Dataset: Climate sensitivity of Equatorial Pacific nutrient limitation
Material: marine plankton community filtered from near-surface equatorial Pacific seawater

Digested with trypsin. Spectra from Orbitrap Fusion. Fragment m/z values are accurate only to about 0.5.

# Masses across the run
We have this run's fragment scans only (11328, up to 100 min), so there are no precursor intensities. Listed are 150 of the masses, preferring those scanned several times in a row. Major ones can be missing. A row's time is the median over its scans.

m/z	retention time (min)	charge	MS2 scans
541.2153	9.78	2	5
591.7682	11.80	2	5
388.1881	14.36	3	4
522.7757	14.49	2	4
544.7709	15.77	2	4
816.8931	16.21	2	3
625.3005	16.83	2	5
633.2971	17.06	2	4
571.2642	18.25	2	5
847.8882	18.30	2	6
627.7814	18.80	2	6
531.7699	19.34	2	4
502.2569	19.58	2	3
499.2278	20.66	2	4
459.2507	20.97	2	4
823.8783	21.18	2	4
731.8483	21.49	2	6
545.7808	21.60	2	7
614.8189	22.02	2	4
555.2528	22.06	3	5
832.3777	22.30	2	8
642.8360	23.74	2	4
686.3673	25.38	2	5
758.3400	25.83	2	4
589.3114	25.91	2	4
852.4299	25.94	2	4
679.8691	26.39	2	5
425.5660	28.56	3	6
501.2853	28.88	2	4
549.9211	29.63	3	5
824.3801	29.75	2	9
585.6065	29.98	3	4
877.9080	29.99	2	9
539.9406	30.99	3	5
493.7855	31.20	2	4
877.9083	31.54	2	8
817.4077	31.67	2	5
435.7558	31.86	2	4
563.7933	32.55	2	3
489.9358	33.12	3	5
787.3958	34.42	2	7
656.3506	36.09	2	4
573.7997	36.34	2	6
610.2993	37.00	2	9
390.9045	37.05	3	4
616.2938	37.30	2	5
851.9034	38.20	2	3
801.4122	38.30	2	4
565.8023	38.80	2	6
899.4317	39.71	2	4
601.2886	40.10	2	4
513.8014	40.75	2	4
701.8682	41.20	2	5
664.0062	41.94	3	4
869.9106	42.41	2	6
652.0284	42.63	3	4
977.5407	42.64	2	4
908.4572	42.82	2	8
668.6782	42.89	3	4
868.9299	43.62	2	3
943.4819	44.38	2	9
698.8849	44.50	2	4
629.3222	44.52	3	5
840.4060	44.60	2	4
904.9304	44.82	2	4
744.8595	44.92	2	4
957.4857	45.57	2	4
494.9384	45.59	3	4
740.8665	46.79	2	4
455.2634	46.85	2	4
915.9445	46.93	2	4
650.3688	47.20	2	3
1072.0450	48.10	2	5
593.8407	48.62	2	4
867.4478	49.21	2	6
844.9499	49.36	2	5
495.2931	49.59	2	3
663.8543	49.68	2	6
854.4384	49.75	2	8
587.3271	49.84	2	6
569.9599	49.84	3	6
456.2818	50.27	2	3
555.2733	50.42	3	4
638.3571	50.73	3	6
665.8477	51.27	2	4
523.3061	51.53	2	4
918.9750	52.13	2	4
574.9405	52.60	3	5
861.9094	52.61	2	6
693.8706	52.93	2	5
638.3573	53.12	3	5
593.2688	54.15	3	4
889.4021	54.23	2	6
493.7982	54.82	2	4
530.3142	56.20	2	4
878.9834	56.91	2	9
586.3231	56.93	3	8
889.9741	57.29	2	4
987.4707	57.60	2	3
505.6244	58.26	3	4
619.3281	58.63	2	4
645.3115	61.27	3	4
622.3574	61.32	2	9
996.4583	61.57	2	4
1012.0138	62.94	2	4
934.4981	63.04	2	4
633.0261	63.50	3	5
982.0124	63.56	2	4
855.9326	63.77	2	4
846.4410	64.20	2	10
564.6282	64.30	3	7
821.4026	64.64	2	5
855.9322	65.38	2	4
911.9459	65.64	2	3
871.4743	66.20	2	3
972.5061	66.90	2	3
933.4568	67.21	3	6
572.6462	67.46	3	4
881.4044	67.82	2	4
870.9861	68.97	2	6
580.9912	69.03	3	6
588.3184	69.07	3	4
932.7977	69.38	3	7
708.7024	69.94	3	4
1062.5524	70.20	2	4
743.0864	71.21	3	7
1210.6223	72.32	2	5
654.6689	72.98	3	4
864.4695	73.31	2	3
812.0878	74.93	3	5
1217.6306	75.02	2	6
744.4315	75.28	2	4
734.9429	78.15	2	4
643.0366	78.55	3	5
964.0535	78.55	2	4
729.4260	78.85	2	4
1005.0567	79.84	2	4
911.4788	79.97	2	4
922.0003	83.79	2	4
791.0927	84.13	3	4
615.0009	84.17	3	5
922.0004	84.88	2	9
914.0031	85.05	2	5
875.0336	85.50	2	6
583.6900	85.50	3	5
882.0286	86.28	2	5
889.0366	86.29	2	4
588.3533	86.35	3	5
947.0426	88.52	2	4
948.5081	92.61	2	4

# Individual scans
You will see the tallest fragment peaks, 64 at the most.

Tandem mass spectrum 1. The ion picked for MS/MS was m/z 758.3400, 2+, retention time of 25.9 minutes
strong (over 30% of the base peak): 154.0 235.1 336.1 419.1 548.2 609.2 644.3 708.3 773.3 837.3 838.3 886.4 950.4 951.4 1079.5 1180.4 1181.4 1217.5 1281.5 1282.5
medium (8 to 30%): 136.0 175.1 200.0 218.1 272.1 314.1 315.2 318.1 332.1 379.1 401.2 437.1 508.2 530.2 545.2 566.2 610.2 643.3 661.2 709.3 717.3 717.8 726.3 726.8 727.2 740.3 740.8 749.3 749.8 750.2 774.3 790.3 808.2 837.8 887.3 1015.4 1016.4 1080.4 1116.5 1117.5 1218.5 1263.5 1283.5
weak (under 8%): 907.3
Suggested sequence: SM[Oxidation]TTELEVTEGM[Oxidation]R
Confidence in the match: very high
Assignments: y1 (175.1); b2-NH3 (218.1); b2 (235.1); b3-H2O (318.1); b3 (336.1); y3 (379.1); b4-H2O or y7^2+ (419.1); b4 (437.1); y4 (508.2); b5-H2O (548.2); b5 (566.2); y5 (609.2); y5 iso1 (610.2); b6-H2O (661.2); y6 (708.3); y6 iso1 (709.3); prec-H2O^2+ (749.3); b7-H2O (790.3); b7 (808.2); y7 (837.3); b8 (907.3); y8 (950.4); y8 iso1 (951.4); y9 (1079.5); y9 iso1 (1080.4); y10 (1180.4); y10 iso1 (1181.4); y11-H2O (1263.5); y11 (1281.5); y11 iso1 (1282.5)

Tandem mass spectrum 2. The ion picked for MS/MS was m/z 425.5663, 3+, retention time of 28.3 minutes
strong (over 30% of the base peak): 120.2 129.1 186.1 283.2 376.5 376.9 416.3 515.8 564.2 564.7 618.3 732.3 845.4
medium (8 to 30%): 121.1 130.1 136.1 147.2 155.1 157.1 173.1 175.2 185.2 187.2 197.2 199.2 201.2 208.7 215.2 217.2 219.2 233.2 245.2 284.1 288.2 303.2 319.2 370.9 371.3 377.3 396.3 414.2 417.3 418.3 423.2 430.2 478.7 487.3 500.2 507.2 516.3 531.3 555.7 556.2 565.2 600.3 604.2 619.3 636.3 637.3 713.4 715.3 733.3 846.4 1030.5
Suggested sequence: FPGQLNSDLRK
Confidence in the match: very high
Assignments: imm F (120.2); y1-H2O (129.1); y1 (147.2); y3^2+ (208.7); a2 (217.2); b2 (245.2); y2 (303.2); y10^3+ (376.5); y3 (416.3); y3 iso1 (417.3); y7^2+ (423.2); b4 (430.2); y9^2+ (515.8); y4 (531.3); y10^2+ (564.2); y5 (618.3); y5 iso1 (619.3); y6-NH3 (715.3); y6 (732.3); y6 iso1 (733.3); y7 (845.4); y7 iso1 (846.4); y9 (1030.5)

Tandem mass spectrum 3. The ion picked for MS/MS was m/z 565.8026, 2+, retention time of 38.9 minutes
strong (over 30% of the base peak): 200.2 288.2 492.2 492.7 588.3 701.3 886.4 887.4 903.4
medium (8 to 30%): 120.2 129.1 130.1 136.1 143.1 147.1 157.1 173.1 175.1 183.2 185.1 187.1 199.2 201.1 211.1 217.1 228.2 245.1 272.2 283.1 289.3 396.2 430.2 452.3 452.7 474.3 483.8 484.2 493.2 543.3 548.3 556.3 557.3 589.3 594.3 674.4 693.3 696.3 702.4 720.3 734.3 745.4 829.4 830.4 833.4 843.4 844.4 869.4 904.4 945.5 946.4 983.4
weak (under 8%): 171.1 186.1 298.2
Suggested sequence: FPGQLNADLR
Confidence in the match: very high
Assignments: y1-H2O (157.1); y1 (175.1); a2 (217.1); b2 (245.1); y2 (288.2); b4 (430.2); y4 (474.3); y9^2+ (492.2); b5 (543.3); y5 (588.3); y5 iso1 (589.3); y6 (701.3); y6 iso1 (702.4); y7 (829.4); b8 (843.4); b8 iso1 (844.4); y8-NH3 (869.4); y8 (886.4); y8 iso1 (887.4); y9 (983.4)

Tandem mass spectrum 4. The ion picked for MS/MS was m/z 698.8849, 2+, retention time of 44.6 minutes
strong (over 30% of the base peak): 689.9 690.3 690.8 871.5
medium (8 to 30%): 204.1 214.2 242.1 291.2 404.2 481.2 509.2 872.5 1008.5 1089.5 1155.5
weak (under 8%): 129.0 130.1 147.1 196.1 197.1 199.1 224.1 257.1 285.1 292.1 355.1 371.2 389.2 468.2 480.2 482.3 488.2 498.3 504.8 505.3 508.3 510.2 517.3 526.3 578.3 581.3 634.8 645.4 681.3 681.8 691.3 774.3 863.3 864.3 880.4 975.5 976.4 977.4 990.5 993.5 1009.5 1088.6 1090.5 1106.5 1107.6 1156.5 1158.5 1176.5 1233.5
Suggested sequence: QLFHPEQLISGK
Confidence in the match: very high
Assignments: y1-H2O (129.0); y1 (147.1); y2 (204.1); a2 (214.2); b2-H2O (224.1); b2 (242.1); y3 (291.2); b3-H2O (371.2); b3 (389.2); y4 (404.2); a4 (498.3); y9^2+ (504.8); b4-H2O (508.3); b4-NH3 (509.2); b4-NH3 iso1 (510.2); y5 (517.3); b4 (526.3); y10^2+ (578.3); y11^2+ (634.8); y6 (645.4); prec-H2O^2+ (690.3); prec-NH3^2+ (690.8); y7 (774.3); b7-NH3 (863.3); b7-NH3 iso1 (864.3); y8 (871.5); y8 iso1 (872.5); b7 (880.4); b8-H2O (975.5); b8-NH3 (976.4); b8-NH3 iso1 (977.4); y9-H2O (990.5); b8 (993.5); y9 (1008.5); y9 iso1 (1009.5); b9-H2O (1088.6); b9-NH3 (1089.5); b9-NH3 iso1 (1090.5); b9 (1106.5); y10 (1155.5); y10 iso1 (1156.5); b10-NH3 (1176.5)

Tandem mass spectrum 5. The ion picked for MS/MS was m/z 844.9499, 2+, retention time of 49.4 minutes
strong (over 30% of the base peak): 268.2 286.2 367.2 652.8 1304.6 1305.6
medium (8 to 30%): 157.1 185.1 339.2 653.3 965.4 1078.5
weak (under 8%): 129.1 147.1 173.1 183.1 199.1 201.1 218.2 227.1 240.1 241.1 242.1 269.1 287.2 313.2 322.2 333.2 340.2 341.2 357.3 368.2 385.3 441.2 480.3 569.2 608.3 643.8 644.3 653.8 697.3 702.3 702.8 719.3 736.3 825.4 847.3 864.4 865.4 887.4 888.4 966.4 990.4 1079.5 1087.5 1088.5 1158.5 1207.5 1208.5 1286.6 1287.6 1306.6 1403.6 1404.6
Suggested sequence: ALTVPELTQQQFDAK
Confidence in the match: very high
Assignments: y1-H2O (129.1); y1 (147.1); a2 (157.1); b2 (185.1); y2-NH3 (201.1); y2 (218.2); b3-H2O (268.2); b3 (286.2); y3 (333.2); a4 (357.3); b4-H2O (367.2); b4 (385.3); y4 (480.3); y5 (608.3); y11^2+ (652.8); y12^2+ (702.3); y6-NH3 (719.3); y6 (736.3); b8 (825.4); y7-NH3 (847.3); y7 (864.4); y7 iso1 (865.4); y8 (965.4); y8 iso1 (966.4); y9 (1078.5); y9 iso1 (1079.5); y10 (1207.5); y10 iso1 (1208.5); y11-H2O (1286.6); y11-NH3 (1287.6); y11 (1304.6); y11 iso1 (1305.6); y12 (1403.6); y12 iso1 (1404.6)

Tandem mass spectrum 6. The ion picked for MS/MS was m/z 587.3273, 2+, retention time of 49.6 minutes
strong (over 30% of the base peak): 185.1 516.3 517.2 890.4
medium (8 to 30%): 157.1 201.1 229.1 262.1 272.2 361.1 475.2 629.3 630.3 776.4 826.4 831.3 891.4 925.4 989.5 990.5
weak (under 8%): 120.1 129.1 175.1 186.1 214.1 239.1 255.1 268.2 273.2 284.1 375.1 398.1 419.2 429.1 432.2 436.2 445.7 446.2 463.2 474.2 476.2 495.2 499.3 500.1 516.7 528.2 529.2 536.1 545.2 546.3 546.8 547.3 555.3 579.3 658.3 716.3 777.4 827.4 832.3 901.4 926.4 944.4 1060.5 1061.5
Suggested sequence: LAVNM[Oxidation]IPFPR
Confidence in the match: very high
Assignments: imm F (120.1); a2 or y1-H2O (157.1); y1 (175.1); b2 (185.1); y2-NH3 (255.1); y2 (272.2); b3 (284.1); b4 (398.1); y3 (419.2); y7^2+ (445.7); y8^2+ (495.2); y4-NH3 (499.3); y4 (516.3); b5-NH3 (528.2); b5 (545.2); b5 iso1 (546.3); y5 (629.3); y5 iso1 (630.3); b6 (658.3); y6 (776.4); y6 iso1 (777.4); y7 (890.4); y7 iso1 (891.4); y8 (989.5); y8 iso1 (990.5); y9 (1060.5); y9 iso1 (1061.5)

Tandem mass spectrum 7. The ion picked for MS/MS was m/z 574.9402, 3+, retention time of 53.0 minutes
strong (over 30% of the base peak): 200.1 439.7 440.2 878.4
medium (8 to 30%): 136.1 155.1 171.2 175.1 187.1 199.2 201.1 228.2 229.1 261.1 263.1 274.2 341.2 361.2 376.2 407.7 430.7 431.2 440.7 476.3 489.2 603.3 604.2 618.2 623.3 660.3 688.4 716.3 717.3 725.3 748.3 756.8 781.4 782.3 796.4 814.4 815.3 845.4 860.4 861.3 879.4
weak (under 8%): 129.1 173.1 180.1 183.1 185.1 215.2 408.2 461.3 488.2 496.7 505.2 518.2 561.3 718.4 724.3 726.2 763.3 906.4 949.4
Suggested sequence: NILM[Oxidation]DLEPGTM[Oxidation]DSVR
Confidence in the match: very high
Assignments: y1 (175.1); a2 (200.1); b2 (228.2); y2 (274.2); b3 (341.2); y3 (361.2); y8^2+ (439.7); y4 (476.3); b4 (488.2); y10^2+ (561.3); b5 (603.3); b5 iso1 (604.2); y11^2+ (618.2); y5 (623.3); a6 (688.4); b6 (716.3); y6 (724.3); b13^2+ (725.3); y13^2+ (748.3); y7-H2O (763.3); y7 (781.4); y7 iso1 (782.3); b7 (845.4); y8-H2O (860.4); y8-H2O iso1 (861.3); y8 (878.4); y8 iso1 (879.4)

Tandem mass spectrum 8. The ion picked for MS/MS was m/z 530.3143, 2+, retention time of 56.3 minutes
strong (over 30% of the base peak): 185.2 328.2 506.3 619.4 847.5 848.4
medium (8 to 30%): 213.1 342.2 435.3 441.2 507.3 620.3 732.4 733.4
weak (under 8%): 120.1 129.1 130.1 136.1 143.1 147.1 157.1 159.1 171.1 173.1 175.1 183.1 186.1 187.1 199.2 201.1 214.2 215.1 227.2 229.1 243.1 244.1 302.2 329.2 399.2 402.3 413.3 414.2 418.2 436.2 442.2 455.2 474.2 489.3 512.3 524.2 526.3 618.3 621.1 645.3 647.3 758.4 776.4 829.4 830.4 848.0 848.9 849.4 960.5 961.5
Suggested sequence: VIDLLAPYR
Confidence in the match: very high
Assignments: imm Y (136.1); y1-H2O (157.1); y1 (175.1); a2 (185.2); b2 (213.1); b3 (328.2); a4 (413.3); y3-NH3 (418.2); y3 (435.3); y3 iso1 (436.2); b4 (441.2); b4 iso1 (442.2); y4-NH3 (489.3); y4 (506.3); y4 iso1 (507.3); a5 (526.3); y5 (619.4); y5 iso1 (620.3); y6 (732.4); y6 iso1 (733.4); y7-H2O (829.4); y7 (847.5); y8 (960.5); y8 iso1 (961.5)

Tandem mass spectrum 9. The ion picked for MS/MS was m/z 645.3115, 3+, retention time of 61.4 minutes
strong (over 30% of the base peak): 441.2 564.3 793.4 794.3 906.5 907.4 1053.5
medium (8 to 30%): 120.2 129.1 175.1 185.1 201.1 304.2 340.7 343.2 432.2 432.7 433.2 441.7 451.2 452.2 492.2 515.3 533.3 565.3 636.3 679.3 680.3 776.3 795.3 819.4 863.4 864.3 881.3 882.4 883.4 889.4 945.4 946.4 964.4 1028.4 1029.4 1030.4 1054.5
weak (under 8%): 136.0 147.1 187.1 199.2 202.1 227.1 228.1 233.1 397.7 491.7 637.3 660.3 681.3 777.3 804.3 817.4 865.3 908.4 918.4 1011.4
Suggested sequence: KGM[Oxidation]SIM[Oxidation]NSFINDIFER
Confidence in the match: very high
Assignments: imm F (120.2); y1 (175.1); y2 (304.2); b6^2+ or y5^2+ (340.7); b8-H2O^2+ (432.2); b8^2+ (441.2); y3 (451.2); y3 iso1 (452.2); b5 (533.3); y4 (564.3); y4 iso1 (565.3); y5 (679.3); b7-H2O or y6-NH3 (776.3); y6 (793.4); b8-H2O (863.4); b8 (881.3); b8 iso1 (882.4); y7 (906.5); y7 iso1 (907.4); b9-NH3 (1011.4); b9 (1028.4); b9 iso1 (1029.4); y8 (1053.5); y8 iso1 (1054.5)

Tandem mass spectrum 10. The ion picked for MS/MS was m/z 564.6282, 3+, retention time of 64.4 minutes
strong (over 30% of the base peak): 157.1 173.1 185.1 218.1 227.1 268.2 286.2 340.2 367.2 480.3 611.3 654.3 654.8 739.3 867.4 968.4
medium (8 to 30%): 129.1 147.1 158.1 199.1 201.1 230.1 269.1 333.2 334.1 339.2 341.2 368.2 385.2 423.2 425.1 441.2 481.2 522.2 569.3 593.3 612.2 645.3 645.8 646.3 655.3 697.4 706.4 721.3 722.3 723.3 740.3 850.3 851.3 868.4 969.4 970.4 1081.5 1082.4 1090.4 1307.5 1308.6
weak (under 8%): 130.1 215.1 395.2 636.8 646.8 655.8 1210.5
Suggested sequence: ALTVPELTQQMFDAK
Confidence in the match: very high
Assignments: y1-H2O (129.1); y1 (147.1); a2 (157.1); b2 (185.1); y2-NH3 (201.1); y2 (218.1); b3-H2O (268.2); b3 (286.2); y3 (333.2); b4-H2O (367.2); b4-H2O iso1 (368.2); b4 (385.2); y7-H2O^2+ (425.1); y4 (480.3); y4 iso1 (481.2); b6-H2O or y5-H2O (593.3); y5 or b6 (611.3); y11-H2O^2+ (645.3); y11^2+ (654.3); b7-H2O (706.4); y6-H2O (721.3); y6-NH3 (722.3); y6-NH3 iso1 (723.3); y6 (739.3); y6 iso1 (740.3); y7-NH3 (850.3); y7-NH3 iso1 (851.3); y7 (867.4); y7 iso1 (868.4); y8 (968.4); y8 iso1 (969.4); y9 or b10 (1081.5); y10 (1210.5); y11 (1307.5); y11 iso1 (1308.6)

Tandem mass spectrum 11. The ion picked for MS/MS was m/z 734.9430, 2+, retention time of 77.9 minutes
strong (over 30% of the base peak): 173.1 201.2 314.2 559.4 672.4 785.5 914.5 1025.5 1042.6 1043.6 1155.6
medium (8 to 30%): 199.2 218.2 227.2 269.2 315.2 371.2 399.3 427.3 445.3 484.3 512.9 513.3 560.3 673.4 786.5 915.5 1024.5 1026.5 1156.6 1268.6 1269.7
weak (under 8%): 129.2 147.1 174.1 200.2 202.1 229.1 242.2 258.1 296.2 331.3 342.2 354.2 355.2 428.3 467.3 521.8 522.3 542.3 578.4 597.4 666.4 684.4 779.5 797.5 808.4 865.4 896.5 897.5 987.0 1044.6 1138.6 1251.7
Suggested sequence: TVLIQELINNIAK
Confidence in the match: very high
Assignments: y1-H2O (129.2); y1 (147.1); a2 (173.1); b2 (201.2); y2 (218.2); b3-H2O (296.2); b3 (314.2); y3 (331.3); a4 (399.3); b4 (427.3); y4 (445.3); y9-H2O^2+ (512.9); y9^2+ (521.8); y5-NH3 (542.3); y5 (559.4); y5 iso1 (560.3); y10^2+ (578.4); b6-H2O (666.4); y6 (672.4); y6 iso1 (673.4); b6 (684.4); b7-H2O (779.5); y7 (785.5); y7 iso1 (786.5); b7 (797.5); y8-H2O (896.5); y8 (914.5); y8 iso1 (915.5); b9 or y9-H2O (1024.5); y9-NH3 (1025.5); y9-NH3 iso1 (1026.5); y9 (1042.6); y9 iso1 (1043.6); y10 (1155.6); y10 iso1 (1156.6); y11 (1268.6); y11 iso1 (1269.7)

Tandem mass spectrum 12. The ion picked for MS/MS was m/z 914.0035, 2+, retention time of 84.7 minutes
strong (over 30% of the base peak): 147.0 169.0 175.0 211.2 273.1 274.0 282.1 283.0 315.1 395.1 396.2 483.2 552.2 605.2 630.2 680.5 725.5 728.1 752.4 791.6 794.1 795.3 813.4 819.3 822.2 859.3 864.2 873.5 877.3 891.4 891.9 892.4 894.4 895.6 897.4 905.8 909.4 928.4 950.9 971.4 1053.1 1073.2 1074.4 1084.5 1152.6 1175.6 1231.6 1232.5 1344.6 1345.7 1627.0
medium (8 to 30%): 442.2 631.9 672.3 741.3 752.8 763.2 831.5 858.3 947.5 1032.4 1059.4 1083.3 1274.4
Suggested sequence: NSPAIIFIDEIDAIAPK
Confidence in the match: high
Assignments: y1 (147.0); b3-NH3 (282.1); y3 (315.1); b5 (483.2); y15^2+ (813.4); y9 (971.4); b10-NH3 (1083.3); y10 (1084.5); y11 (1231.6); y11 iso1 (1232.5); y12 (1344.6); y12 iso1 (1345.7)

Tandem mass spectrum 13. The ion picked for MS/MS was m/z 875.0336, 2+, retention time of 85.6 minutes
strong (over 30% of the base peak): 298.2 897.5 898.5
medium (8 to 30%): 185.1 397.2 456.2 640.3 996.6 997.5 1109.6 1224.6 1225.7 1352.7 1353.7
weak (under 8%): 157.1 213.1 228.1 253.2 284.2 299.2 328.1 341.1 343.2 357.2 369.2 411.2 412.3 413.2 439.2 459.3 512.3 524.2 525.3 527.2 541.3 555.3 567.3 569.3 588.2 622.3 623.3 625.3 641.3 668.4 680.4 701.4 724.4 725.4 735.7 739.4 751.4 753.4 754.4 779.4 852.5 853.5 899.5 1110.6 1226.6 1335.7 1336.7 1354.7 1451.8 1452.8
Suggested sequence: IALVQDLVPVLEQIAK
Confidence in the match: very high
Assignments: a2 (157.1); b2 (185.1); b3 (298.2); a4 (369.2); b4 (397.2); y4 (459.3); b5 (525.3); y10^2+ (555.3); y5 (588.2); b6-H2O (622.3); b6-NH3 (623.3); b6 (640.3); b6 iso1 (641.3); y6 (701.4); a7 (725.4); b7 (753.4); b7 iso1 (754.4); b8 (852.5); b8 iso1 (853.5); y8 (897.5); y8 iso1 (898.5); y9 (996.6); y9 iso1 (997.5); y10 (1109.6); y10 iso1 (1110.6); y11 (1224.6); y11 iso1 (1225.7); y12-NH3 (1335.7); y12-NH3 iso1 (1336.7); y12 (1352.7); y12 iso1 (1353.7); y13 (1451.8); y13 iso1 (1452.8)

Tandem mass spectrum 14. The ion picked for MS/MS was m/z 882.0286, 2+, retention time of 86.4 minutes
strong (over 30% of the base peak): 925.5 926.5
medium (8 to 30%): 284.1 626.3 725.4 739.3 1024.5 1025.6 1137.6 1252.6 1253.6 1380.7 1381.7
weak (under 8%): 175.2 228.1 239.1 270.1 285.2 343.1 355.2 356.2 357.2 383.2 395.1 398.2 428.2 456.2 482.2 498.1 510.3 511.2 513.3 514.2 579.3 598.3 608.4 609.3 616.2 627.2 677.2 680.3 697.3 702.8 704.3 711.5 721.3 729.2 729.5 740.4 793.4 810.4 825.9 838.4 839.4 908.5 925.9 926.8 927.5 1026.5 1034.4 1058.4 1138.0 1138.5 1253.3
Suggested sequence: IGLVQDLVPVLEQIAR
Confidence in the match: very high
Assignments: y1 (175.2); y2-H2O (228.1); b3 (284.1); a4 (355.2); b4 (383.2); b5 (511.2); b6-H2O (608.4); y5 (616.2); b6 (626.3); b6 iso1 (627.2); b7-H2O (721.3); b7 (739.3); b8 (838.4); b8 iso1 (839.4); y8-NH3 (908.5); y8 (925.5); y9 (1024.5); y9 iso1 (1025.6); y10 (1137.6); y11 (1252.6); y12 (1380.7); y12 iso1 (1381.7)

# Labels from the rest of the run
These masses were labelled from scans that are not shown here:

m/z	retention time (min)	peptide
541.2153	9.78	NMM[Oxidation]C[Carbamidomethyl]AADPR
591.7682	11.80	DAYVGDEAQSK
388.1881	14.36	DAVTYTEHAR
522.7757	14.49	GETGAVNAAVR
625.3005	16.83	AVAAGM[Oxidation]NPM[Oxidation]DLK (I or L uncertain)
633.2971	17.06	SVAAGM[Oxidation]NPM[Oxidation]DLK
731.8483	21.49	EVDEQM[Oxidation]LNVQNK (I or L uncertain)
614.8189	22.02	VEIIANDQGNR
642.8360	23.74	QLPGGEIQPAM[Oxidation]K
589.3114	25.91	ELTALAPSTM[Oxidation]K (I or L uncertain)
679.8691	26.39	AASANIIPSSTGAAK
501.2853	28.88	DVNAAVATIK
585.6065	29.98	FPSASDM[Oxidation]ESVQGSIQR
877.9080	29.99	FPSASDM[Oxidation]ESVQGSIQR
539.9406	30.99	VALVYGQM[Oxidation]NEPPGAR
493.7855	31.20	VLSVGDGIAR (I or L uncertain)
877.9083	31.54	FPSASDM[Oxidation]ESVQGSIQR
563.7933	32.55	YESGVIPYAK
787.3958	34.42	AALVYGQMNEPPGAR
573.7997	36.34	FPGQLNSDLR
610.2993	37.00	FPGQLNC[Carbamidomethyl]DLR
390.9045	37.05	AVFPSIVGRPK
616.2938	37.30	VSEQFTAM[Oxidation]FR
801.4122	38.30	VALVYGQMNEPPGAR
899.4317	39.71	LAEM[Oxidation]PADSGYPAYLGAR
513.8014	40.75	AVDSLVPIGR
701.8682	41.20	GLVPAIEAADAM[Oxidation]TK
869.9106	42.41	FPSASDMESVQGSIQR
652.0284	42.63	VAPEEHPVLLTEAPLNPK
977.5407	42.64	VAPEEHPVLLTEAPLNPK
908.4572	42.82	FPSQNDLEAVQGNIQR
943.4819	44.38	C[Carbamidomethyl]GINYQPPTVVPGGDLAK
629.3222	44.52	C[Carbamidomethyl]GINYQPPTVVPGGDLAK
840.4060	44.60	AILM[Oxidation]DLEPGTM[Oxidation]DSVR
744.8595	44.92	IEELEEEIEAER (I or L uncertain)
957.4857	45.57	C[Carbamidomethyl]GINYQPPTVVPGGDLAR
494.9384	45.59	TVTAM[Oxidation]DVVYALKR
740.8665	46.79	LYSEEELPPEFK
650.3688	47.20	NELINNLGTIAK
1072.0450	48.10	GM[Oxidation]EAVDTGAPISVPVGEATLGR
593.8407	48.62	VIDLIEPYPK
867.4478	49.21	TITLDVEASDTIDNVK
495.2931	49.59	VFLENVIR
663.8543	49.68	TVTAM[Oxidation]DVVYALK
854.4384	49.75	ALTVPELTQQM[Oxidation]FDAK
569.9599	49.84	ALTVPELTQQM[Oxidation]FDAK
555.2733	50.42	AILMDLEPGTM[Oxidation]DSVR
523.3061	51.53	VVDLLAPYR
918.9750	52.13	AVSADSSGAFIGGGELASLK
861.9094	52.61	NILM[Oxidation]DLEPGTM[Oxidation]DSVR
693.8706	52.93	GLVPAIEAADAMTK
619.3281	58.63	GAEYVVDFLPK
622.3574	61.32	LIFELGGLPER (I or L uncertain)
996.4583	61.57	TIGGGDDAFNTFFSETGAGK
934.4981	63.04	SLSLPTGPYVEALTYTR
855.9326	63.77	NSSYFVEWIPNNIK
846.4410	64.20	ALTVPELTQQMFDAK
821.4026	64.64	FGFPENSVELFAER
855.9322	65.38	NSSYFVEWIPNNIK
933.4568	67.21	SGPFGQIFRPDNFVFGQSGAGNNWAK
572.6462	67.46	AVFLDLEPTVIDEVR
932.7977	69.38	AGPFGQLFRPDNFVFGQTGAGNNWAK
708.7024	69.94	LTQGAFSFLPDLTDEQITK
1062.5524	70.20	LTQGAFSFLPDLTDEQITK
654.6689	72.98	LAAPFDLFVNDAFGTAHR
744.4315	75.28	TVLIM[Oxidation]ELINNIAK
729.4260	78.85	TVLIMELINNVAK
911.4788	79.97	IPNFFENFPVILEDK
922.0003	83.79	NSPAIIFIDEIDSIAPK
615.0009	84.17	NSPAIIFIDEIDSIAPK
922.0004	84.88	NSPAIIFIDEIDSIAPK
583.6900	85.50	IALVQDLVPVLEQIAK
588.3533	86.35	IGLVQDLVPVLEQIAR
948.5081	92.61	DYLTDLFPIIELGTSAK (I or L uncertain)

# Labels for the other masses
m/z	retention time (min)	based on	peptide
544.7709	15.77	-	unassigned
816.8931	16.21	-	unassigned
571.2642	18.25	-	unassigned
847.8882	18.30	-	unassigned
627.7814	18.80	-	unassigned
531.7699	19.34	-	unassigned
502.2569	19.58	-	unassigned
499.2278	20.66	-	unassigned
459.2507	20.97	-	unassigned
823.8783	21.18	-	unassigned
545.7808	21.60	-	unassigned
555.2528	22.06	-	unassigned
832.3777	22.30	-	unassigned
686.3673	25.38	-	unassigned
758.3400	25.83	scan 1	SM[Oxidation]TTELEVTEGM[Oxidation]R
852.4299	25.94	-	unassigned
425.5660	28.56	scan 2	FPGQLNSDLRK
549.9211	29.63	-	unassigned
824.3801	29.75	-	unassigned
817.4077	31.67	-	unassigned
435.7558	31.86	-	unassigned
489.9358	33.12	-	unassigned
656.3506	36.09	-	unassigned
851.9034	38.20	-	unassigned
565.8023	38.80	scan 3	FPGQLNADLR
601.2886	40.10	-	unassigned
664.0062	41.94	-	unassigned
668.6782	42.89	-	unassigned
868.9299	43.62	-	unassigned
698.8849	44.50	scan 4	QLFHPEQLISGK
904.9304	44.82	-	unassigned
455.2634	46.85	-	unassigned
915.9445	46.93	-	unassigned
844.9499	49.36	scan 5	ALTVPELTQQQFDAK
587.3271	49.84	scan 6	LAVNM[Oxidation]IPFPR
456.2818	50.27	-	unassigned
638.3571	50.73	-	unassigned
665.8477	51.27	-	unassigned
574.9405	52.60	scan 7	NILM[Oxidation]DLEPGTM[Oxidation]DSVR
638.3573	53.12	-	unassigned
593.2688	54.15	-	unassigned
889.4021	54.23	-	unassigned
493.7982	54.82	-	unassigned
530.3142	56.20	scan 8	VIDLLAPYR
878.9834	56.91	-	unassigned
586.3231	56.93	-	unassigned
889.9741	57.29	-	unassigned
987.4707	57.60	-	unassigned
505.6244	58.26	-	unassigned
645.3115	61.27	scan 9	KGM[Oxidation]SIM[Oxidation]NSFINDIFER
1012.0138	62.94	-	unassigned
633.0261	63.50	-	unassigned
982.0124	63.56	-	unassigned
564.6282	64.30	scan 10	ALTVPELTQQMFDAK
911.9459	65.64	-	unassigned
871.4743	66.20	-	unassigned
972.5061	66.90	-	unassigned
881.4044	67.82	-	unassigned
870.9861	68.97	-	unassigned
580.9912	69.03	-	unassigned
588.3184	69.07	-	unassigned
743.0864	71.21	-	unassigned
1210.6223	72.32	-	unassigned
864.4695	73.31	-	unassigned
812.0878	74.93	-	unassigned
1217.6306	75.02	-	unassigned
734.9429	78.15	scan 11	TVLIQELINNIAK
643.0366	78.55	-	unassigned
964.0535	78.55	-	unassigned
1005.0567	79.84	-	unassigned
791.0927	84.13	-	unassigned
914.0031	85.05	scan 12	NSPAIIFIDEIDAIAPK
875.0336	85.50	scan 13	IALVQDLVPVLEQIAK
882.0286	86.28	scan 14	IGLVQDLVPVLEQIAR
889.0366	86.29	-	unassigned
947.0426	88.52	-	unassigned